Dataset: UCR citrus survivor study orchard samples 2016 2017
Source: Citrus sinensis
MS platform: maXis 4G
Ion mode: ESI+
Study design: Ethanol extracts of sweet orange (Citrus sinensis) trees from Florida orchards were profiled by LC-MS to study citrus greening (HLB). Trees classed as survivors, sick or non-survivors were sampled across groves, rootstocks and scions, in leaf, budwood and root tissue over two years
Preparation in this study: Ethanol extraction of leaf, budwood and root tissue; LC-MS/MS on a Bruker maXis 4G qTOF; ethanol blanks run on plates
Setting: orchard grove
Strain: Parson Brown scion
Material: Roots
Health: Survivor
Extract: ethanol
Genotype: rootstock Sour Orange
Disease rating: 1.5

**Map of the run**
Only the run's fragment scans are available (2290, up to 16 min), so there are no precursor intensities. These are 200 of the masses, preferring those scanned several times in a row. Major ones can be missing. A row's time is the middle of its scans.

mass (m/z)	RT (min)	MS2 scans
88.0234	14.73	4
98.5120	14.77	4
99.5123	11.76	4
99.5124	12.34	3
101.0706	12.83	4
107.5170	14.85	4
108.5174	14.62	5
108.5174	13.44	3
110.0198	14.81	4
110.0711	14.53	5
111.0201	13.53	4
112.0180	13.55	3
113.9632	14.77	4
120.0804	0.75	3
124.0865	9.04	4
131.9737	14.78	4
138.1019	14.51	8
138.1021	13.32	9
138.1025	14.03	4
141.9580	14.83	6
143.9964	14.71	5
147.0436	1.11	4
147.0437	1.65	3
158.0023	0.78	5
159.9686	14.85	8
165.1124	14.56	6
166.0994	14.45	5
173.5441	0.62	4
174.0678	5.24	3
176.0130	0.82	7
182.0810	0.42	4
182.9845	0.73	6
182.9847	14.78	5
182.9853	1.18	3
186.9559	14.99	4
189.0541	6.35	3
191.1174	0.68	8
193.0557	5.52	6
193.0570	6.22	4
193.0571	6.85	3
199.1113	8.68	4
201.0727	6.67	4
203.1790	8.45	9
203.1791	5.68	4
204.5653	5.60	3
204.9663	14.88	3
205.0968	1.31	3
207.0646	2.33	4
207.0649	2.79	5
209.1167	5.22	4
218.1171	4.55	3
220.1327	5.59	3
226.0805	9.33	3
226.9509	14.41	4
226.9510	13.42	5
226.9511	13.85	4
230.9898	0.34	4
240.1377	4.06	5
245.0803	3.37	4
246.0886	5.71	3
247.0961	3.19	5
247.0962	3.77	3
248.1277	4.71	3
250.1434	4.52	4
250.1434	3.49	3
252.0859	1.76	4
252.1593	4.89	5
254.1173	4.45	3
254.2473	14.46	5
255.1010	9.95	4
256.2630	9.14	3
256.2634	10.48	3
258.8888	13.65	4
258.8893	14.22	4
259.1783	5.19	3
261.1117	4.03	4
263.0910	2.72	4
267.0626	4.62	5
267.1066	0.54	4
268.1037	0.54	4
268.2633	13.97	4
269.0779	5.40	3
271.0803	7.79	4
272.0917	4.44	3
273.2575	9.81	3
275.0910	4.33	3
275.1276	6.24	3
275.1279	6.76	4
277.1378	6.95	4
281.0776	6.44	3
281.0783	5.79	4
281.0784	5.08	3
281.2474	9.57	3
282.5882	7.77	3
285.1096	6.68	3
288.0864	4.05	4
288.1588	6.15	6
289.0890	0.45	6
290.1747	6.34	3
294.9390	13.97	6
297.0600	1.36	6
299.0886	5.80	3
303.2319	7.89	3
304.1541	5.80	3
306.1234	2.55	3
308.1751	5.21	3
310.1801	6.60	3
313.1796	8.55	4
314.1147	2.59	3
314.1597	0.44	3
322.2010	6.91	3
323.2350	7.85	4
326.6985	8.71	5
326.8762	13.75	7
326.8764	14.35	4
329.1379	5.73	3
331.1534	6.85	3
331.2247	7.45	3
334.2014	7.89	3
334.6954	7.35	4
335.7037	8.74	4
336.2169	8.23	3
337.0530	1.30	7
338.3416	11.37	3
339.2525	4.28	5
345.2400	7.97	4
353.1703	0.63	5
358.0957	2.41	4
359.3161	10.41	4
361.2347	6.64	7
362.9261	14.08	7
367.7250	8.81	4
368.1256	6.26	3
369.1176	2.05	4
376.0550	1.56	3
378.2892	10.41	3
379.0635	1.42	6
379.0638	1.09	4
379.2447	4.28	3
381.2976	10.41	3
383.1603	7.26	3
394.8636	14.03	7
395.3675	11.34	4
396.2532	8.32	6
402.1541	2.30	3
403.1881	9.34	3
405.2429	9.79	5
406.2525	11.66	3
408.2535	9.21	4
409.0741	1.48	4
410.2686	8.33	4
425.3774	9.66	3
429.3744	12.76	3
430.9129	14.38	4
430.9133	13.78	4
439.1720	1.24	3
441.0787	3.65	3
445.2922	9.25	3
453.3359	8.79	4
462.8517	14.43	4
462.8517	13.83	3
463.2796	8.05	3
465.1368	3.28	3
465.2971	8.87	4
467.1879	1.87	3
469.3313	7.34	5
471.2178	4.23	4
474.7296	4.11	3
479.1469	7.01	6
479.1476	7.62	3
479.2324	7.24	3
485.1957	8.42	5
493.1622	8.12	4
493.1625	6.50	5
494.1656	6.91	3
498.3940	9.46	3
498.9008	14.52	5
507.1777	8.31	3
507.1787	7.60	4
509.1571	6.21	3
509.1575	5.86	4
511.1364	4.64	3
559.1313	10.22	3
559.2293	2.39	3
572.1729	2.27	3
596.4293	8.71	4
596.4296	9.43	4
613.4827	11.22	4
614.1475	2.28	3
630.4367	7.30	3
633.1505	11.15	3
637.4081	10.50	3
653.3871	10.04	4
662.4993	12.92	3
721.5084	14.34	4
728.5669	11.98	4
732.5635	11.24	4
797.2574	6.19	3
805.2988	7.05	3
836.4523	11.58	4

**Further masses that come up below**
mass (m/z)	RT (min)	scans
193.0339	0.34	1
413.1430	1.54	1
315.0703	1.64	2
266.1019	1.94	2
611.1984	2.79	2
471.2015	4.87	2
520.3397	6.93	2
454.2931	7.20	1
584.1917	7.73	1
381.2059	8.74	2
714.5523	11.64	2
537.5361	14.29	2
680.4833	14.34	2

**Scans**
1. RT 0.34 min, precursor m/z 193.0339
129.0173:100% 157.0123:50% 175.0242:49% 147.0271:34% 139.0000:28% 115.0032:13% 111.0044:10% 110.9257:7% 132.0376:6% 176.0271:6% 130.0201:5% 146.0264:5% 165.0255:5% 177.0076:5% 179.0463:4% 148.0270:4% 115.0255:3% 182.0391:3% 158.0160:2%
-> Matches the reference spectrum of Citric acid. Formula C6H8O7, ion [M+H]+, structure O=C(O)CC(O)(CC(=O)O)C(=O)O.
Assigned peaks:
129.0173 C5H5O4+ (CH2O2 + H2O lost)
157.0123 C6H5O5+ (2 H2O lost)
175.0242 C6H7O6+ (H2O lost)

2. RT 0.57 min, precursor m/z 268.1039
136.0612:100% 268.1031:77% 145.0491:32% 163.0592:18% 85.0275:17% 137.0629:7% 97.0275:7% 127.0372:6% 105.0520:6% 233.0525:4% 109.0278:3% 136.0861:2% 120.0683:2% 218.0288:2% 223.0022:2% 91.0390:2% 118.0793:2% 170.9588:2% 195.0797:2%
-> [M+H]+ of C10H13N5O4; best candidate, uncertain: Adenosine, Nc1ncnc2c1ncn2C1OC(CO)C(O)C1O. Estimated probability 0.50.
Assigned peaks:
85.0275 C4H5O2+
97.0275 C5H5O2+
136.0612 C5H6N5+
145.0491 C6H9O4+
268.1031 C10H14N5O4+ precursor
Chance of each structure for C10H13N5O4 [M+H]+:
Adenosine, Nc1ncnc2c1ncn2C1OC(CO)C(O)C1O (50%)
other (50%)

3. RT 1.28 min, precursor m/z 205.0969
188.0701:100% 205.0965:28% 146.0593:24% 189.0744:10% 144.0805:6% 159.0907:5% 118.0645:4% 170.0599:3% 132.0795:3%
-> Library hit: Tryptophan; C11H12N2O2; [M+H]+; c1[nH]c2ccccc2c1CC(N)C(=O)O. Could also be O=C(O)CNCc1c[nH]c2ccccc12. Belongs to Organoheterocyclic compounds > Indoles and derivatives.
Assigned peaks:
118.0645 C8H8N+ (C3H5NO2 lost)
144.0805 C10H10N+ (CH3NO2 lost)
146.0593 C9H8NO+ (C2H5NO lost)
159.0907 C10H11N2+ (CH2O2 lost)
170.0599 C11H8NO+ (H2O + NH3 lost)
188.0701 C11H10NO2+ (NH3 lost)
205.0965 C11H13N2O2+ precursor

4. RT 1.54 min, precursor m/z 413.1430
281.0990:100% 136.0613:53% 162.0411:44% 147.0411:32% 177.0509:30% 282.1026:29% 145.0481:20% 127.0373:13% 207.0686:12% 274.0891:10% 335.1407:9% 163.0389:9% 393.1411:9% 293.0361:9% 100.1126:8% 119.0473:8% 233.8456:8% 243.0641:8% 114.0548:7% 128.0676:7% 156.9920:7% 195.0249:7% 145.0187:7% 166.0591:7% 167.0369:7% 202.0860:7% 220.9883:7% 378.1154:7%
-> [M+H]+ of C15H20N6O8; best candidate, uncertain: N6-Threonylcarbamoyladenosine, CC(O)C(NC(=O)Nc1ncnc2c1ncn2C1OC(CO)C(O)C1O)C(=O)O. Estimated probability 0.67. Class: Purine nucleosides. This scan alone may not settle the call.
Assigned peaks:
100.1126 C6H14N+
114.0548 C5H8NO2+
127.0373 C4H5N3O2+•
136.0613 C5H6N5+
162.0411 C6H4N5O+
163.0389 C9H7O3+
202.0860 C12H12NO2+
281.0990 C10H13N6O4+
Chance of each structure for C15H20N6O8 [M+H]+:
N6-Threonylcarbamoyladenosine, CC(O)C(NC(=O)Nc1ncnc2c1ncn2C1OC(CO)C(O)C1O)C(=O)O (67%)
other (33%)

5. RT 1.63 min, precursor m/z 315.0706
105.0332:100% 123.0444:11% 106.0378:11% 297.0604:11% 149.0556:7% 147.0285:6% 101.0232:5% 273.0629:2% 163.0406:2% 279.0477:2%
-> [M+H]+ of C13H14O9; best candidate, uncertain: 2-benzoyloxy-3,4,5-trihydroxyhexanedioic acid, O=C(OC(C(=O)O)C(O)C(O)C(O)C(=O)O)c1ccccc1. Estimated probability 0.65.
Assigned peaks:
101.0232 C4H5O3+
105.0332 C7H5O+
123.0444 C7H7O2+
147.0285 C5H7O5+
297.0604 C13H13O8+ (H2O lost)
Chance of each structure for C13H14O9 [M+H]+:
2-benzoyloxy-3,4,5-trihydroxyhexanedioic acid, O=C(OC(C(=O)O)C(O)C(O)C(O)C(=O)O)c1ccccc1 (65%)
other (35%)

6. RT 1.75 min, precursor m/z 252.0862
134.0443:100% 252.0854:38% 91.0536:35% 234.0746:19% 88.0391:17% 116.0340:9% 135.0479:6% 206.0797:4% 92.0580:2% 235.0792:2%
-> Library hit: Phenylacetylaspartic acid; C12H13NO5; [M+H]+; O=C(O)CC(NC(=O)Cc1ccccc1)C(=O)O. Isomers are not excluded. Belongs to Organic acids and derivatives > Carboxylic acids and derivatives.
Assigned peaks:
88.0391 C3H6NO2+
91.0536 C7H7+ benzyl/tropylium
116.0340 C4H6NO3+
134.0443 C4H8NO4+ (piece *NC(CC(=O)O)C(=O)O)
252.0854 C12H14NO5+ precursor

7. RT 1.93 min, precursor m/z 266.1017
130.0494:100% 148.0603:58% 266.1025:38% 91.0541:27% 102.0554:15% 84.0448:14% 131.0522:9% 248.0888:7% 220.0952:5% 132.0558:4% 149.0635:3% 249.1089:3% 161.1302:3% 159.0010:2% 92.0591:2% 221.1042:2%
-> [M+H]+, C13H15NO5, O=C(O)CCC(NC(=O)Cc1ccccc1)C(=O)O, N-Phenylacetylglutamic acid [level 2].
Assigned peaks:
84.0448 C4H6NO+
91.0541 C7H7+ benzyl/tropylium
102.0554 C4H8NO2+
130.0494 C5H8NO3+
148.0603 C5H10NO4+ (piece *NC(CCC(=O)O)C(=O)O)
266.1025 C13H16NO5+ precursor

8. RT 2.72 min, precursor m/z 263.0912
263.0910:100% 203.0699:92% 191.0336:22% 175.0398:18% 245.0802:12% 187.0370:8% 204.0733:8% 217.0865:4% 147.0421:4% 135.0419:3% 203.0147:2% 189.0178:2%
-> [M+H]+ of Khellactone (C14H14O5); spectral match. CC1(C)Oc2ccc3ccc(=O)oc3c2C(O)C1O Stereochemistry is not determined.
Assigned peaks:
191.0336 C10H7O4+ (C4H8O lost)
203.0699 C12H11O3+ (C2H4O2 lost)
217.0865 C13H13O3+ (CH2O2 lost)
245.0802 C14H13O4+ (H2O lost)
263.0910 C14H15O5+ precursor

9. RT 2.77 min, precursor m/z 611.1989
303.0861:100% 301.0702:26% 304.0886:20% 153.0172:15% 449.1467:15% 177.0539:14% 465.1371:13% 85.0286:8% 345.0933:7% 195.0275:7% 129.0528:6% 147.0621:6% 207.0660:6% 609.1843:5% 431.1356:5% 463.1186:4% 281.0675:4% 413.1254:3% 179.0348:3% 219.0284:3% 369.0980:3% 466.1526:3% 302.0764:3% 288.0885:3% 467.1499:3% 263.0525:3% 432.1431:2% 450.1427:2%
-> [M+H]+ of C28H34O15; probably Hesperidin, COc1ccc(C2CC(=O)c3c(O)cc(OC4OC(COC5OC(C)C(O)C(O)C5O)C(O)C(O)C4O)cc3O2)cc1O or a near isomer. This scan alone may not settle the call. Estimated probability 0.72.
Assigned peaks:
85.0286 C4H5O2+
153.0172 C7H5O4+
177.0539 C10H9O3+
301.0702 C16H13O6+
303.0861 C16H15O6+
465.1371 C22H25O11+
Chance of each structure for C28H34O15 [M+H]+:
Hesperidin, COc1ccc(C2CC(=O)c3c(O)cc(OC4OC(COC5OC(C)C(O)C(O)C5O)C(O)C(O)C4O)cc3O2)cc1O (13%)
Neohesperidin, COc1ccc(C2CC(=O)c3c(O)cc(OC4OC(CO)C(O)C(O)C4OC4OC(C)C(O)C(O)C4O)cc3O2)cc1O (9%)
COc1cc(C2CC(=O)c3c(O)cc(OC4OC(CO)C(O)C(O)C4OC4OC(C)C(O)C(O)C4O)cc3O2)ccc1O (6%)
Clematin, COc1cc(C2CC(=O)c3c(O)cc(OC4OC(COC5OC(C)C(O)C(O)C5O)C(O)C(O)C4O)cc3O2)ccc1O (4%)
COc1ccc(C=CC(=O)c2c(O)cc(OC3OC(CO)C(O)C(O)C3OC3OC(C)C(O)C(O)C3O)cc2O)cc1O (4%)
other (64%)

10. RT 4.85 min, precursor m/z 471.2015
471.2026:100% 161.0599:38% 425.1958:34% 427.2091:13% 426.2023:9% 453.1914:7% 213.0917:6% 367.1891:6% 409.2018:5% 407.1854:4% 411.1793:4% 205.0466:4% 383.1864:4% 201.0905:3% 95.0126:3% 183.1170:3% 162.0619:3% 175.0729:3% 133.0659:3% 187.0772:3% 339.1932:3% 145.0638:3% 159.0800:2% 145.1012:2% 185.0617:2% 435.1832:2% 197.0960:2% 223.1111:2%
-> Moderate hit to Limonin, CC1(C)OC2CC(=O)OCC23C1CC(=O)C1(C)C3CCC2(C)C(c3ccoc3)OC(=O)C3OC321; C26H30O8 as [M+H]+. The formula is firmer than the structure.
Assigned peaks:
95.0126 C5H3O2+
145.0638 C10H9O+
159.0800 C11H11O+
161.0599 C10H9O2+
197.0960 C14H13O+
201.0905 C13H13O2+
213.0917 C14H13O2+
367.1891 C23H27O4+
383.1864 C23H27O5+ (C3H4O3 lost)
407.1854 C25H27O5+ (CH2O2 + H2O lost)
409.2018 C25H29O5+ (CH2O3 lost)
411.1793 C24H27O6+ (C2H4O2 lost)
425.1958 C25H29O6+ (CH2O2 lost)
427.2091 C25H31O6+ (CO2 lost)
453.1914 C26H29O7+ (H2O lost)
471.2026 C26H31O8+ precursor

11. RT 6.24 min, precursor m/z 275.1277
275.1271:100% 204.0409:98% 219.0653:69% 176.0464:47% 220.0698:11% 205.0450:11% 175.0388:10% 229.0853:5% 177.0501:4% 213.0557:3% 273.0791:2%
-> Level 3: C16H18O4 | [M+H]+ | O-Methylcedrelopsin or isomer | c1(CC=C(C)C)c(OC)c(OC)cc2ccc(=O)oc12. Class: Phenylpropanoids and polyketides / Coumarins and derivatives.
Assigned peaks:
176.0464 C10H8O3+•
204.0409 C11H8O4+•
219.0653 C12H11O4+ (C4H8 lost)
275.1271 C16H19O4+ precursor

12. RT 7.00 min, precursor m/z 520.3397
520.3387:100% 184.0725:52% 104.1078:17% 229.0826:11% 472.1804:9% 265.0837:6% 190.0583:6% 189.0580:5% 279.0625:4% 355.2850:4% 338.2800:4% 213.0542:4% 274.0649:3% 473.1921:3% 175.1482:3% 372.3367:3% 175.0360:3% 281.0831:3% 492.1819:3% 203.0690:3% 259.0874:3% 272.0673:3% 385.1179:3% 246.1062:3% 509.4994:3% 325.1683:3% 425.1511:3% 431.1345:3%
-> LPC 18:2, C26H50NO7P, [M+H]+; lysophosphatidylcholine by its class-specific fragments. Double-bond position and branching are not determined.
Assigned peaks:
104.1078 C5H14NO+
175.0360 C3H12O6P+
175.1482 C13H19+
184.0725 C5H15NO4P+
213.0542 C13H9O3+
229.0826 C7H18O6P+
265.0837 C10H18O6P+
272.0673 C11H15NO5P+
279.0625 C10H16O7P+
338.2800 C17H41NO3P+
355.2850 C21H39O4+
520.3387 C26H51NO7P+ precursor

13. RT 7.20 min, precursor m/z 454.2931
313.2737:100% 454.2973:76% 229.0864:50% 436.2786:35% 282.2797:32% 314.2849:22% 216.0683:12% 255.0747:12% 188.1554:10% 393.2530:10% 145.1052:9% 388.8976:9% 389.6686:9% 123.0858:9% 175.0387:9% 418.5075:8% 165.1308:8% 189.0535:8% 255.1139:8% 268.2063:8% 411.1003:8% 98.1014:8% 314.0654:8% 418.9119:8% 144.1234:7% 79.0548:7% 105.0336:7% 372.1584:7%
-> LPE 16:0, C21H44NO7P, [M+H]+; lysophosphatidylethanolamine by its class-specific fragments.
Assigned peaks:
79.0548 C6H7+
105.0336 C7H5O+
175.0387 C10H7O3+
189.0535 C11H9O3+
282.2797 C18H36NO+
313.2737 C19H37O3+
454.2973 C21H45NO7P+ precursor

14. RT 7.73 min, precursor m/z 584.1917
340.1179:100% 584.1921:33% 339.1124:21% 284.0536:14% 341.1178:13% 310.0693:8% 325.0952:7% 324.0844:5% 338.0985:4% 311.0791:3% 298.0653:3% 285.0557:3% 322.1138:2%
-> Tentatively Cn1c2c(OC3c4c(ccc5ccc(=O)oc45)OC(C)(C)C3O)c(O)ccc2c(=O)c2c(O)cc3c(c21)C=CC(C)(C)O3 or a related isomer (C33H29NO9, [M+H]+). Estimated probability 0.52. Class: Quinolines and derivatives.
Assigned peaks:
284.0536 C12H12O8+•
310.0693 C17H12NO5+
340.1179 C19H18NO5+
341.1178 C23H17O3+
584.1921 C33H30NO9+ precursor
Chance of each structure for C33H29NO9 [M+H]+:
Cn1c2c(OC3c4c(ccc5ccc(=O)oc45)OC(C)(C)C3O)c(O)ccc2c(=O)c2c(O)cc3c(c21)C=CC(C)(C)O3 (41%)
other (59%)

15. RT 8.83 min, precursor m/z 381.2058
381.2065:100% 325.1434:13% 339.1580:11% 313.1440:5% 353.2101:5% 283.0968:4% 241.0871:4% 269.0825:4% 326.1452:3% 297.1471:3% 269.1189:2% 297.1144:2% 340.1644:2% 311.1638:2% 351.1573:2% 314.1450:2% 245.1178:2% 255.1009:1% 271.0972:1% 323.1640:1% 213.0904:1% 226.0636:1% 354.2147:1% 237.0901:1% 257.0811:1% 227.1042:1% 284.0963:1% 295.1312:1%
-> [M+H]+, C24H28O4, C=CC(C)(C)c1cc2c(O)c3c(c(C(C)(C)C=C)c2oc1=O)OC(C)(C)C=C3, Clausarin [level 2].
Assigned peaks:
213.0904 C14H13O2+
237.0901 C16H13O2+
245.1178 C15H17O3+
255.1009 C16H15O3+
257.0811 C15H13O4+
271.0972 C16H15O4+
283.0968 C17H15O4+ (C7H14 lost)
295.1312 C19H19O3+ (C5H10O lost)
297.1471 C19H21O3+ (C5H8O lost)
311.1638 C20H23O3+ (C4H6O lost)
313.1440 C19H21O4+ (C5H8 lost)
323.1640 C21H23O3+ (C3H6O lost)
325.1434 C20H21O4+ (C4H8 lost)
339.1580 C21H23O4+ (C3H6 lost)
351.1573 C22H23O4+ (C2H6 lost)
353.2101 C23H29O3+ (CO lost)
381.2065 C24H29O4+ precursor

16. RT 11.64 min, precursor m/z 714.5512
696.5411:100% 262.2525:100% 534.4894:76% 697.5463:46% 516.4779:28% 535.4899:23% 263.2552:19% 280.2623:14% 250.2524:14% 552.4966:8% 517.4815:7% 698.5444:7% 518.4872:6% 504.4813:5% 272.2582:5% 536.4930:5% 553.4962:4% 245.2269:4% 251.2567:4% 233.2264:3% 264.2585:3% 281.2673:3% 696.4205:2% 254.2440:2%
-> Tentatively the lipid HexCer 34:2;O3 (C40H75NO9, [M+H]+). Estimated probability 0.61.
Assigned peaks:
250.2524 C17H32N+
262.2525 C18H32N+
272.2582 C16H34NO2+
280.2623 C18H34NO+
516.4779 C34H62NO2+
534.4894 C34H64NO3+
552.4966 C34H66NO4+
553.4962 C38H65O2+
696.5411 C40H74NO8+ (H2O lost)

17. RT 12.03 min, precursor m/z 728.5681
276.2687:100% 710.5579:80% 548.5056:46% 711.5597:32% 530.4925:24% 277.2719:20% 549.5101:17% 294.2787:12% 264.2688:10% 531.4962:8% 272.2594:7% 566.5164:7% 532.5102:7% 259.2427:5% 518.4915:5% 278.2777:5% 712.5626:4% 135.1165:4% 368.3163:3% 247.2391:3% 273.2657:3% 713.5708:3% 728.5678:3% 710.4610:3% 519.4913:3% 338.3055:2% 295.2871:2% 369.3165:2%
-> [M+H]+ of HexCer 35:2;O3, C41H77NO9. Estimated probability 0.97.
Assigned peaks:
259.2427 C19H31+
264.2688 C18H34N+
276.2687 C19H34N+
294.2787 C19H36NO+
518.4915 C34H64NO2+
530.4925 C35H64NO2+
532.5102 C35H66NO2+
710.5579 C41H76NO8+ (H2O lost)
728.5678 C41H78NO9+ precursor

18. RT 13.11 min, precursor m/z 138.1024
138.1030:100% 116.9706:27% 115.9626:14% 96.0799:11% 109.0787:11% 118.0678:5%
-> Ion C7H12N3+, likely [M+H]+ of C7H11N3; structure open.

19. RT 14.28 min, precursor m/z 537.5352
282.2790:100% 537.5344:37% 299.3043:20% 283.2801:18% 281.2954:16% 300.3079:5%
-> Tentatively N-[2-(hexadecanoylamino)ethyl]hexadecanamide, CCCCCCCCCCCCCCCC(=O)NCCNC(=O)CCCCCCCCCCCCCCC or a related isomer (C34H68N2O2, [M+H]+). Estimated probability 0.68.
Assigned peaks:
281.2954 C18H37N2+
282.2790 C18H36NO+
299.3043 C18H39N2O+
537.5344 C34H69N2O2+ precursor

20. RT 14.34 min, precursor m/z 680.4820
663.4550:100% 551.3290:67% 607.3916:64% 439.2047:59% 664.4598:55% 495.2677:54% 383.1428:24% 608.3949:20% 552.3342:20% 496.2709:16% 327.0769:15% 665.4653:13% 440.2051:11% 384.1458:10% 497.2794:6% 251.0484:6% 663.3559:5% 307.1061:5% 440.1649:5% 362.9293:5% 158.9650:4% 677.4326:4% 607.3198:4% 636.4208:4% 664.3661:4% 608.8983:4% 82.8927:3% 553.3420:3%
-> Likely Tris(2,4-di-tert-butylphenyl)phosphate, CC(C)(C)c1ccc(OP(=O)(Oc2ccc(C(C)(C)C)cc2C(C)(C)C)Oc2ccc(C(C)(C)C)cc2C(C)(C)C)c(C(C)(C)C)c1 (C42H63O4P, [M+NH4]+). Estimated probability 0.83. Class: Organic phosphoric acids and derivatives.
Assigned peaks:
327.0769 C18H16O4P+
439.2047 C26H32O4P+
497.2794 C30H42O4P+
551.3290 C34H48O4P+
607.3916 C38H56O4P+ (C4H11N lost)
663.4550 C42H64O4P+ (NH3 lost)
664.4598 C42H65O4P+•
Chance of each structure for C42H63O4P [M+NH4]+:
Tris(2,4-di-tert-butylphenyl)phosphate, CC(C)(C)c1ccc(OP(=O)(Oc2ccc(C(C)(C)C)cc2C(C)(C)C)Oc2ccc(C(C)(C)C)cc2C(C)(C)C)c(C(C)(C)C)c1 (83%)
other (17%)

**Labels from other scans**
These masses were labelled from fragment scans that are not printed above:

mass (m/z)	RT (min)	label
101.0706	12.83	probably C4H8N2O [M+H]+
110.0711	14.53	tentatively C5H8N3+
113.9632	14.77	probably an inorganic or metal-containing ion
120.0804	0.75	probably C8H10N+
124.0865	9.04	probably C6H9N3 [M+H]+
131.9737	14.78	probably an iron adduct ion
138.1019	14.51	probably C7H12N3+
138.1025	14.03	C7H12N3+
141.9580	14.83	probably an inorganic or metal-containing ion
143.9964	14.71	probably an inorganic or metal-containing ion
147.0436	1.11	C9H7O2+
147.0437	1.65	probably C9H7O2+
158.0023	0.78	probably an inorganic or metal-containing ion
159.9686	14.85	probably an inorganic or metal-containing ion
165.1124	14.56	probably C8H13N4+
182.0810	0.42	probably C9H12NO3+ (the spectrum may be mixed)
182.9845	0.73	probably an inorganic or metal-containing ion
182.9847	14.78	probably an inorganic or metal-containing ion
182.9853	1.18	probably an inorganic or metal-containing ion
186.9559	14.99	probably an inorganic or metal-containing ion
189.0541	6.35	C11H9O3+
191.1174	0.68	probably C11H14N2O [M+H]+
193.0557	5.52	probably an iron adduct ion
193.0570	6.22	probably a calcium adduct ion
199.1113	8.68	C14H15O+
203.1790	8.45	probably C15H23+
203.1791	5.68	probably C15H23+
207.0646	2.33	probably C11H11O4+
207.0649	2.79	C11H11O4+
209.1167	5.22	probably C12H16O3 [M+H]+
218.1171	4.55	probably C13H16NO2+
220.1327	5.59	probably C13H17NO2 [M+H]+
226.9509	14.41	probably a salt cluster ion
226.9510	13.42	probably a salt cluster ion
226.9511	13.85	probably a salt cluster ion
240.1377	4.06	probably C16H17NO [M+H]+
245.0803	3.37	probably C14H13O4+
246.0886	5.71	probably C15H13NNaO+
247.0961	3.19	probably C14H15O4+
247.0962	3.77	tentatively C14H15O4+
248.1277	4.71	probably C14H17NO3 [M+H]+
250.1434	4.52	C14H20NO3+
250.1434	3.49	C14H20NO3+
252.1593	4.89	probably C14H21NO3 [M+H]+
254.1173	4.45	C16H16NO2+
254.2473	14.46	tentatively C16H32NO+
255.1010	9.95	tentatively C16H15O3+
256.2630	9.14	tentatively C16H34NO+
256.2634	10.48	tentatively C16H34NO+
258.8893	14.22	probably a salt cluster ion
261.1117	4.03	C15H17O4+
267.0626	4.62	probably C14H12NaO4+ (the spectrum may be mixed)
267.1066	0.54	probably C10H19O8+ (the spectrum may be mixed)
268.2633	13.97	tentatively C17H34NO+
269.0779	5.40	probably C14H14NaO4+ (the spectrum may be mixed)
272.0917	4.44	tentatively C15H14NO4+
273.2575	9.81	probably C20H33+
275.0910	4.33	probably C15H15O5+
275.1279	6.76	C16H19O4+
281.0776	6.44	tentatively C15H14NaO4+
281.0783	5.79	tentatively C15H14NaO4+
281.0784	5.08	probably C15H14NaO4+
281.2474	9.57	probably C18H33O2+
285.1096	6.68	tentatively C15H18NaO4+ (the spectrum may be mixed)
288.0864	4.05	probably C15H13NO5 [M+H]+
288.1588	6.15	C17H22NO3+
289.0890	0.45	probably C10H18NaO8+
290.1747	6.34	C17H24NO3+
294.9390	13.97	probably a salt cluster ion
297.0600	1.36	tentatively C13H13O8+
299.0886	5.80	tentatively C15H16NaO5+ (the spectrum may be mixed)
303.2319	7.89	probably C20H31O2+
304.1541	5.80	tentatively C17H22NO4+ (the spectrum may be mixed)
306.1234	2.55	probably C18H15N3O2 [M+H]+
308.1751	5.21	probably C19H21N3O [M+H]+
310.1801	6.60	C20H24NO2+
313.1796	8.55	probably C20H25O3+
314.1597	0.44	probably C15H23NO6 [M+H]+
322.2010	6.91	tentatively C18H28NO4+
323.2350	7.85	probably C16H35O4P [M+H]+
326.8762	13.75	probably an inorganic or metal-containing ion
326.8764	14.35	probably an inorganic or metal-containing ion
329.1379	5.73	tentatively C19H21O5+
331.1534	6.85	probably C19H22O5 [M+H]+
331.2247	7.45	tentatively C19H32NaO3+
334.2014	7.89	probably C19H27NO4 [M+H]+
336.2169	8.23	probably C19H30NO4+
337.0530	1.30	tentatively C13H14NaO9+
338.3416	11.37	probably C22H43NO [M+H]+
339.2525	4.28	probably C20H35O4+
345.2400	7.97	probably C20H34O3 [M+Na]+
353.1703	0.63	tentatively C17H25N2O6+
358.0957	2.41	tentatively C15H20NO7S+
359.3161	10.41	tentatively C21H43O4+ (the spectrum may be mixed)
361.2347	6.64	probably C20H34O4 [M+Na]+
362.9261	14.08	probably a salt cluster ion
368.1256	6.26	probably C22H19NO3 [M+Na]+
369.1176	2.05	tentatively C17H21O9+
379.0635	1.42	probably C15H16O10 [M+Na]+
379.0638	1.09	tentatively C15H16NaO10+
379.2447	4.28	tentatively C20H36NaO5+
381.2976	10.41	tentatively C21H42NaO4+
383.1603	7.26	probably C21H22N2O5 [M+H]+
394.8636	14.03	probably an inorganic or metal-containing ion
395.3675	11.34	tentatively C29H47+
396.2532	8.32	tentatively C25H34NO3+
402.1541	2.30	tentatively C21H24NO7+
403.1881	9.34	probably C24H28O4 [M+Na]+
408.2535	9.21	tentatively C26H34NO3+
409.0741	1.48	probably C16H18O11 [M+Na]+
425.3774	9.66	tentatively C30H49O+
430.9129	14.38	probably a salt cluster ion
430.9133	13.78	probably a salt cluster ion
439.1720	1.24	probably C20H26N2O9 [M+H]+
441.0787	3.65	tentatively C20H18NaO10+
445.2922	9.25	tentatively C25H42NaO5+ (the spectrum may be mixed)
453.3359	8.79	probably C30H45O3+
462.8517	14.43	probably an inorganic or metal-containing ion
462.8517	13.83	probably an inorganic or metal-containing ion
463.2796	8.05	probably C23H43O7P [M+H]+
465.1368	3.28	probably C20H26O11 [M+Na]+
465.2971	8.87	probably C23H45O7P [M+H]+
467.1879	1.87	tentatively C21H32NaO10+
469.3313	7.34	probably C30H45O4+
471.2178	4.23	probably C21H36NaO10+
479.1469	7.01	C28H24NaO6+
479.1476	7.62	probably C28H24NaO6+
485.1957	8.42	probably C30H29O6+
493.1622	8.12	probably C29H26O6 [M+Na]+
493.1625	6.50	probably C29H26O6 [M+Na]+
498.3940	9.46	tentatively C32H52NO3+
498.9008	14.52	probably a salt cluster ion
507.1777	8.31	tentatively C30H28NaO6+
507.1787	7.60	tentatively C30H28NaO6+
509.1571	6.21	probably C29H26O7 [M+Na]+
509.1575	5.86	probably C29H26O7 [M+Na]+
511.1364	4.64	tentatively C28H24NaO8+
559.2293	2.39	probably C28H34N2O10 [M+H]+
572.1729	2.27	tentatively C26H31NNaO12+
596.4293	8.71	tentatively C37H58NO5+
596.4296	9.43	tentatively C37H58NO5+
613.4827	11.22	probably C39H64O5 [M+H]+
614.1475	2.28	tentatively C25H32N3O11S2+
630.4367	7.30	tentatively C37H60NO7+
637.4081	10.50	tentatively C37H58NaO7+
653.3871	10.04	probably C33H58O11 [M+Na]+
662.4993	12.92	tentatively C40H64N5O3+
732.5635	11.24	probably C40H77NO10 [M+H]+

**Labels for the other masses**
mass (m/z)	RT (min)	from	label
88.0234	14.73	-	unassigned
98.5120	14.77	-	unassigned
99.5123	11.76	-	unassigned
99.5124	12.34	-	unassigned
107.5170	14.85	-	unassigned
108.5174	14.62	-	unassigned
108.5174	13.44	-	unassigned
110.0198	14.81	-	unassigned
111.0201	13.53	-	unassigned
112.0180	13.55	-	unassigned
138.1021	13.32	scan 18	probably C7H11N3 [M+H]+
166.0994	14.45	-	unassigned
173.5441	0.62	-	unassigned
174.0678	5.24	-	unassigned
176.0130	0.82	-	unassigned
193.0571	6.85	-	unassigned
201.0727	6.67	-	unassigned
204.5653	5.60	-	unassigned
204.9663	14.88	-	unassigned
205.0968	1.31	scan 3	putatively Tryptophan or an isomer, C11H12N2O2 [M+H]+
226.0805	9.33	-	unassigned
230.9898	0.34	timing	probably [M+K]+ of the molecule that gives 193.0339 (putatively Citric acid)
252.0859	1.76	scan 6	putatively Phenylacetylaspartic acid, C12H13NO5 [M+H]+
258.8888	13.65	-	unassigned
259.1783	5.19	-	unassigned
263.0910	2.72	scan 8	putatively Khellactone, C14H14O5 [M+H]+
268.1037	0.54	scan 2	tentatively Adenosine, C10H13N5O4 [M+H]+
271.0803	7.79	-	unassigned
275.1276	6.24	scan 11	tentatively O-Methylcedrelopsin or an isomer, C16H18O4 [M+H]+
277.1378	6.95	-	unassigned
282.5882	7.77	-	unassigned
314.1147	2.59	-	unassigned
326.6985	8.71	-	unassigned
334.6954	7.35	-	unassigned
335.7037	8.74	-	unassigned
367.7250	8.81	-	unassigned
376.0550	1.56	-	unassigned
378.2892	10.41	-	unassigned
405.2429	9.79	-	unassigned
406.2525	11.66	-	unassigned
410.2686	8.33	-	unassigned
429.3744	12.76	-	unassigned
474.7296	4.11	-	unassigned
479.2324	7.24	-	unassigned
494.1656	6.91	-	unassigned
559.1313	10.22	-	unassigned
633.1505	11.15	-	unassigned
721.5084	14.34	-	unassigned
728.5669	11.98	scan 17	HexCer 35:2;O3, C41H77NO9 [M+H]+
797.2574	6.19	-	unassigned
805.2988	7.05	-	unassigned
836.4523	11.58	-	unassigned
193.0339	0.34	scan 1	putatively Citric acid, C6H8O7 [M+H]+
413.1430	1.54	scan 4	tentatively N6-Threonylcarbamoyladenosine, C15H20N6O8 [M+H]+
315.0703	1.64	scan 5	tentatively 2-benzoyloxy-3,4,5-trihydroxyhexanedioic acid, C13H14O9 [M+H]+
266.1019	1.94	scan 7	putatively N-Phenylacetylglutamic acid, C13H15NO5 [M+H]+
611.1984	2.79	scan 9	likely Hesperidin or an isomer, C28H34O15 [M+H]+
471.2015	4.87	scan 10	tentatively Limonin or an isomer, C26H30O8 [M+H]+
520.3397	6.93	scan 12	LPC 18:2, C26H50NO7P [M+H]+
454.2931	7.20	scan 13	LPE 16:0, C21H44NO7P [M+H]+
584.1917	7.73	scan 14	tentatively Cn1c2c(OC3c4c(ccc5ccc(=O)oc45)OC(C)(C)C3O)c(O)ccc2c(=O)c2c(O)cc3c(c21)C=CC(C)(C)O3 or an isomer, C33H29NO9 [M+H]+
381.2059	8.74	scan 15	putatively Clausarin, C24H28O4 [M+H]+
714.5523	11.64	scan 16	tentatively HexCer 34:2;O3, C40H75NO9 [M+H]+
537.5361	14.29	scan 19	tentatively N-[2-(hexadecanoylamino)ethyl]hexadecanamide or an isomer, C34H68N2O2 [M+H]+, usually a lab contaminant
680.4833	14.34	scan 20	likely Tris(2,4-di-tert-butylphenyl)phosphate, C42H63O4P [M+NH4]+, usually a lab contaminant

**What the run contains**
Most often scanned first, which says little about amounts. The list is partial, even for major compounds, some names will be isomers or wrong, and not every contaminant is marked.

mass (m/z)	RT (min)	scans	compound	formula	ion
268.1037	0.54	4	tentatively Adenosine	C10H13N5O4	[M+H]+
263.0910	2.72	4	putatively Khellactone	C14H14O5	[M+H]+
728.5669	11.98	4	HexCer 35:2;O3	C41H77NO9	[M+H]+
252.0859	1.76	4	putatively Phenylacetylaspartic acid	C12H13NO5	[M+H]+
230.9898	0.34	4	putatively Citric acid	C6H8O7	probably [M+K]+
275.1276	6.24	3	tentatively O-Methylcedrelopsin or an isomer	C16H18O4	[M+H]+
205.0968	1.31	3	putatively Tryptophan or an isomer	C11H12N2O2	[M+H]+
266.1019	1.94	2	putatively N-Phenylacetylglutamic acid	C13H15NO5	[M+H]+
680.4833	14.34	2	likely Tris(2,4-di-tert-butylphenyl)phosphate, usually a lab contaminant	C42H63O4P	[M+NH4]+
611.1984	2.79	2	likely Hesperidin or an isomer	C28H34O15	[M+H]+
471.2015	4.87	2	tentatively Limonin or an isomer	C26H30O8	[M+H]+
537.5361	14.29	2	tentatively N-[2-(hexadecanoylamino)ethyl]hexadecanamide or an isomer, usually a lab contaminant	C34H68N2O2	[M+H]+
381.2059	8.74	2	putatively Clausarin	C24H28O4	[M+H]+
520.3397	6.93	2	LPC 18:2	C26H50NO7P	[M+H]+
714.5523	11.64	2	tentatively HexCer 34:2;O3	C40H75NO9	[M+H]+
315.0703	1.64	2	tentatively 2-benzoyloxy-3,4,5-trihydroxyhexanedioic acid	C13H14O9	[M+H]+
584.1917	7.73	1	tentatively Cn1c2c(OC3c4c(ccc5ccc(=O)oc45)OC(C)(C)C3O)c(O)ccc2c(=O)c2c(O)cc3c(c21)C=CC(C)(C)O3 or an isomer	C33H29NO9	[M+H]+
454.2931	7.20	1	LPE 16:0	C21H44NO7P	[M+H]+
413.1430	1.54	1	tentatively N6-Threonylcarbamoyladenosine	C15H20N6O8	[M+H]+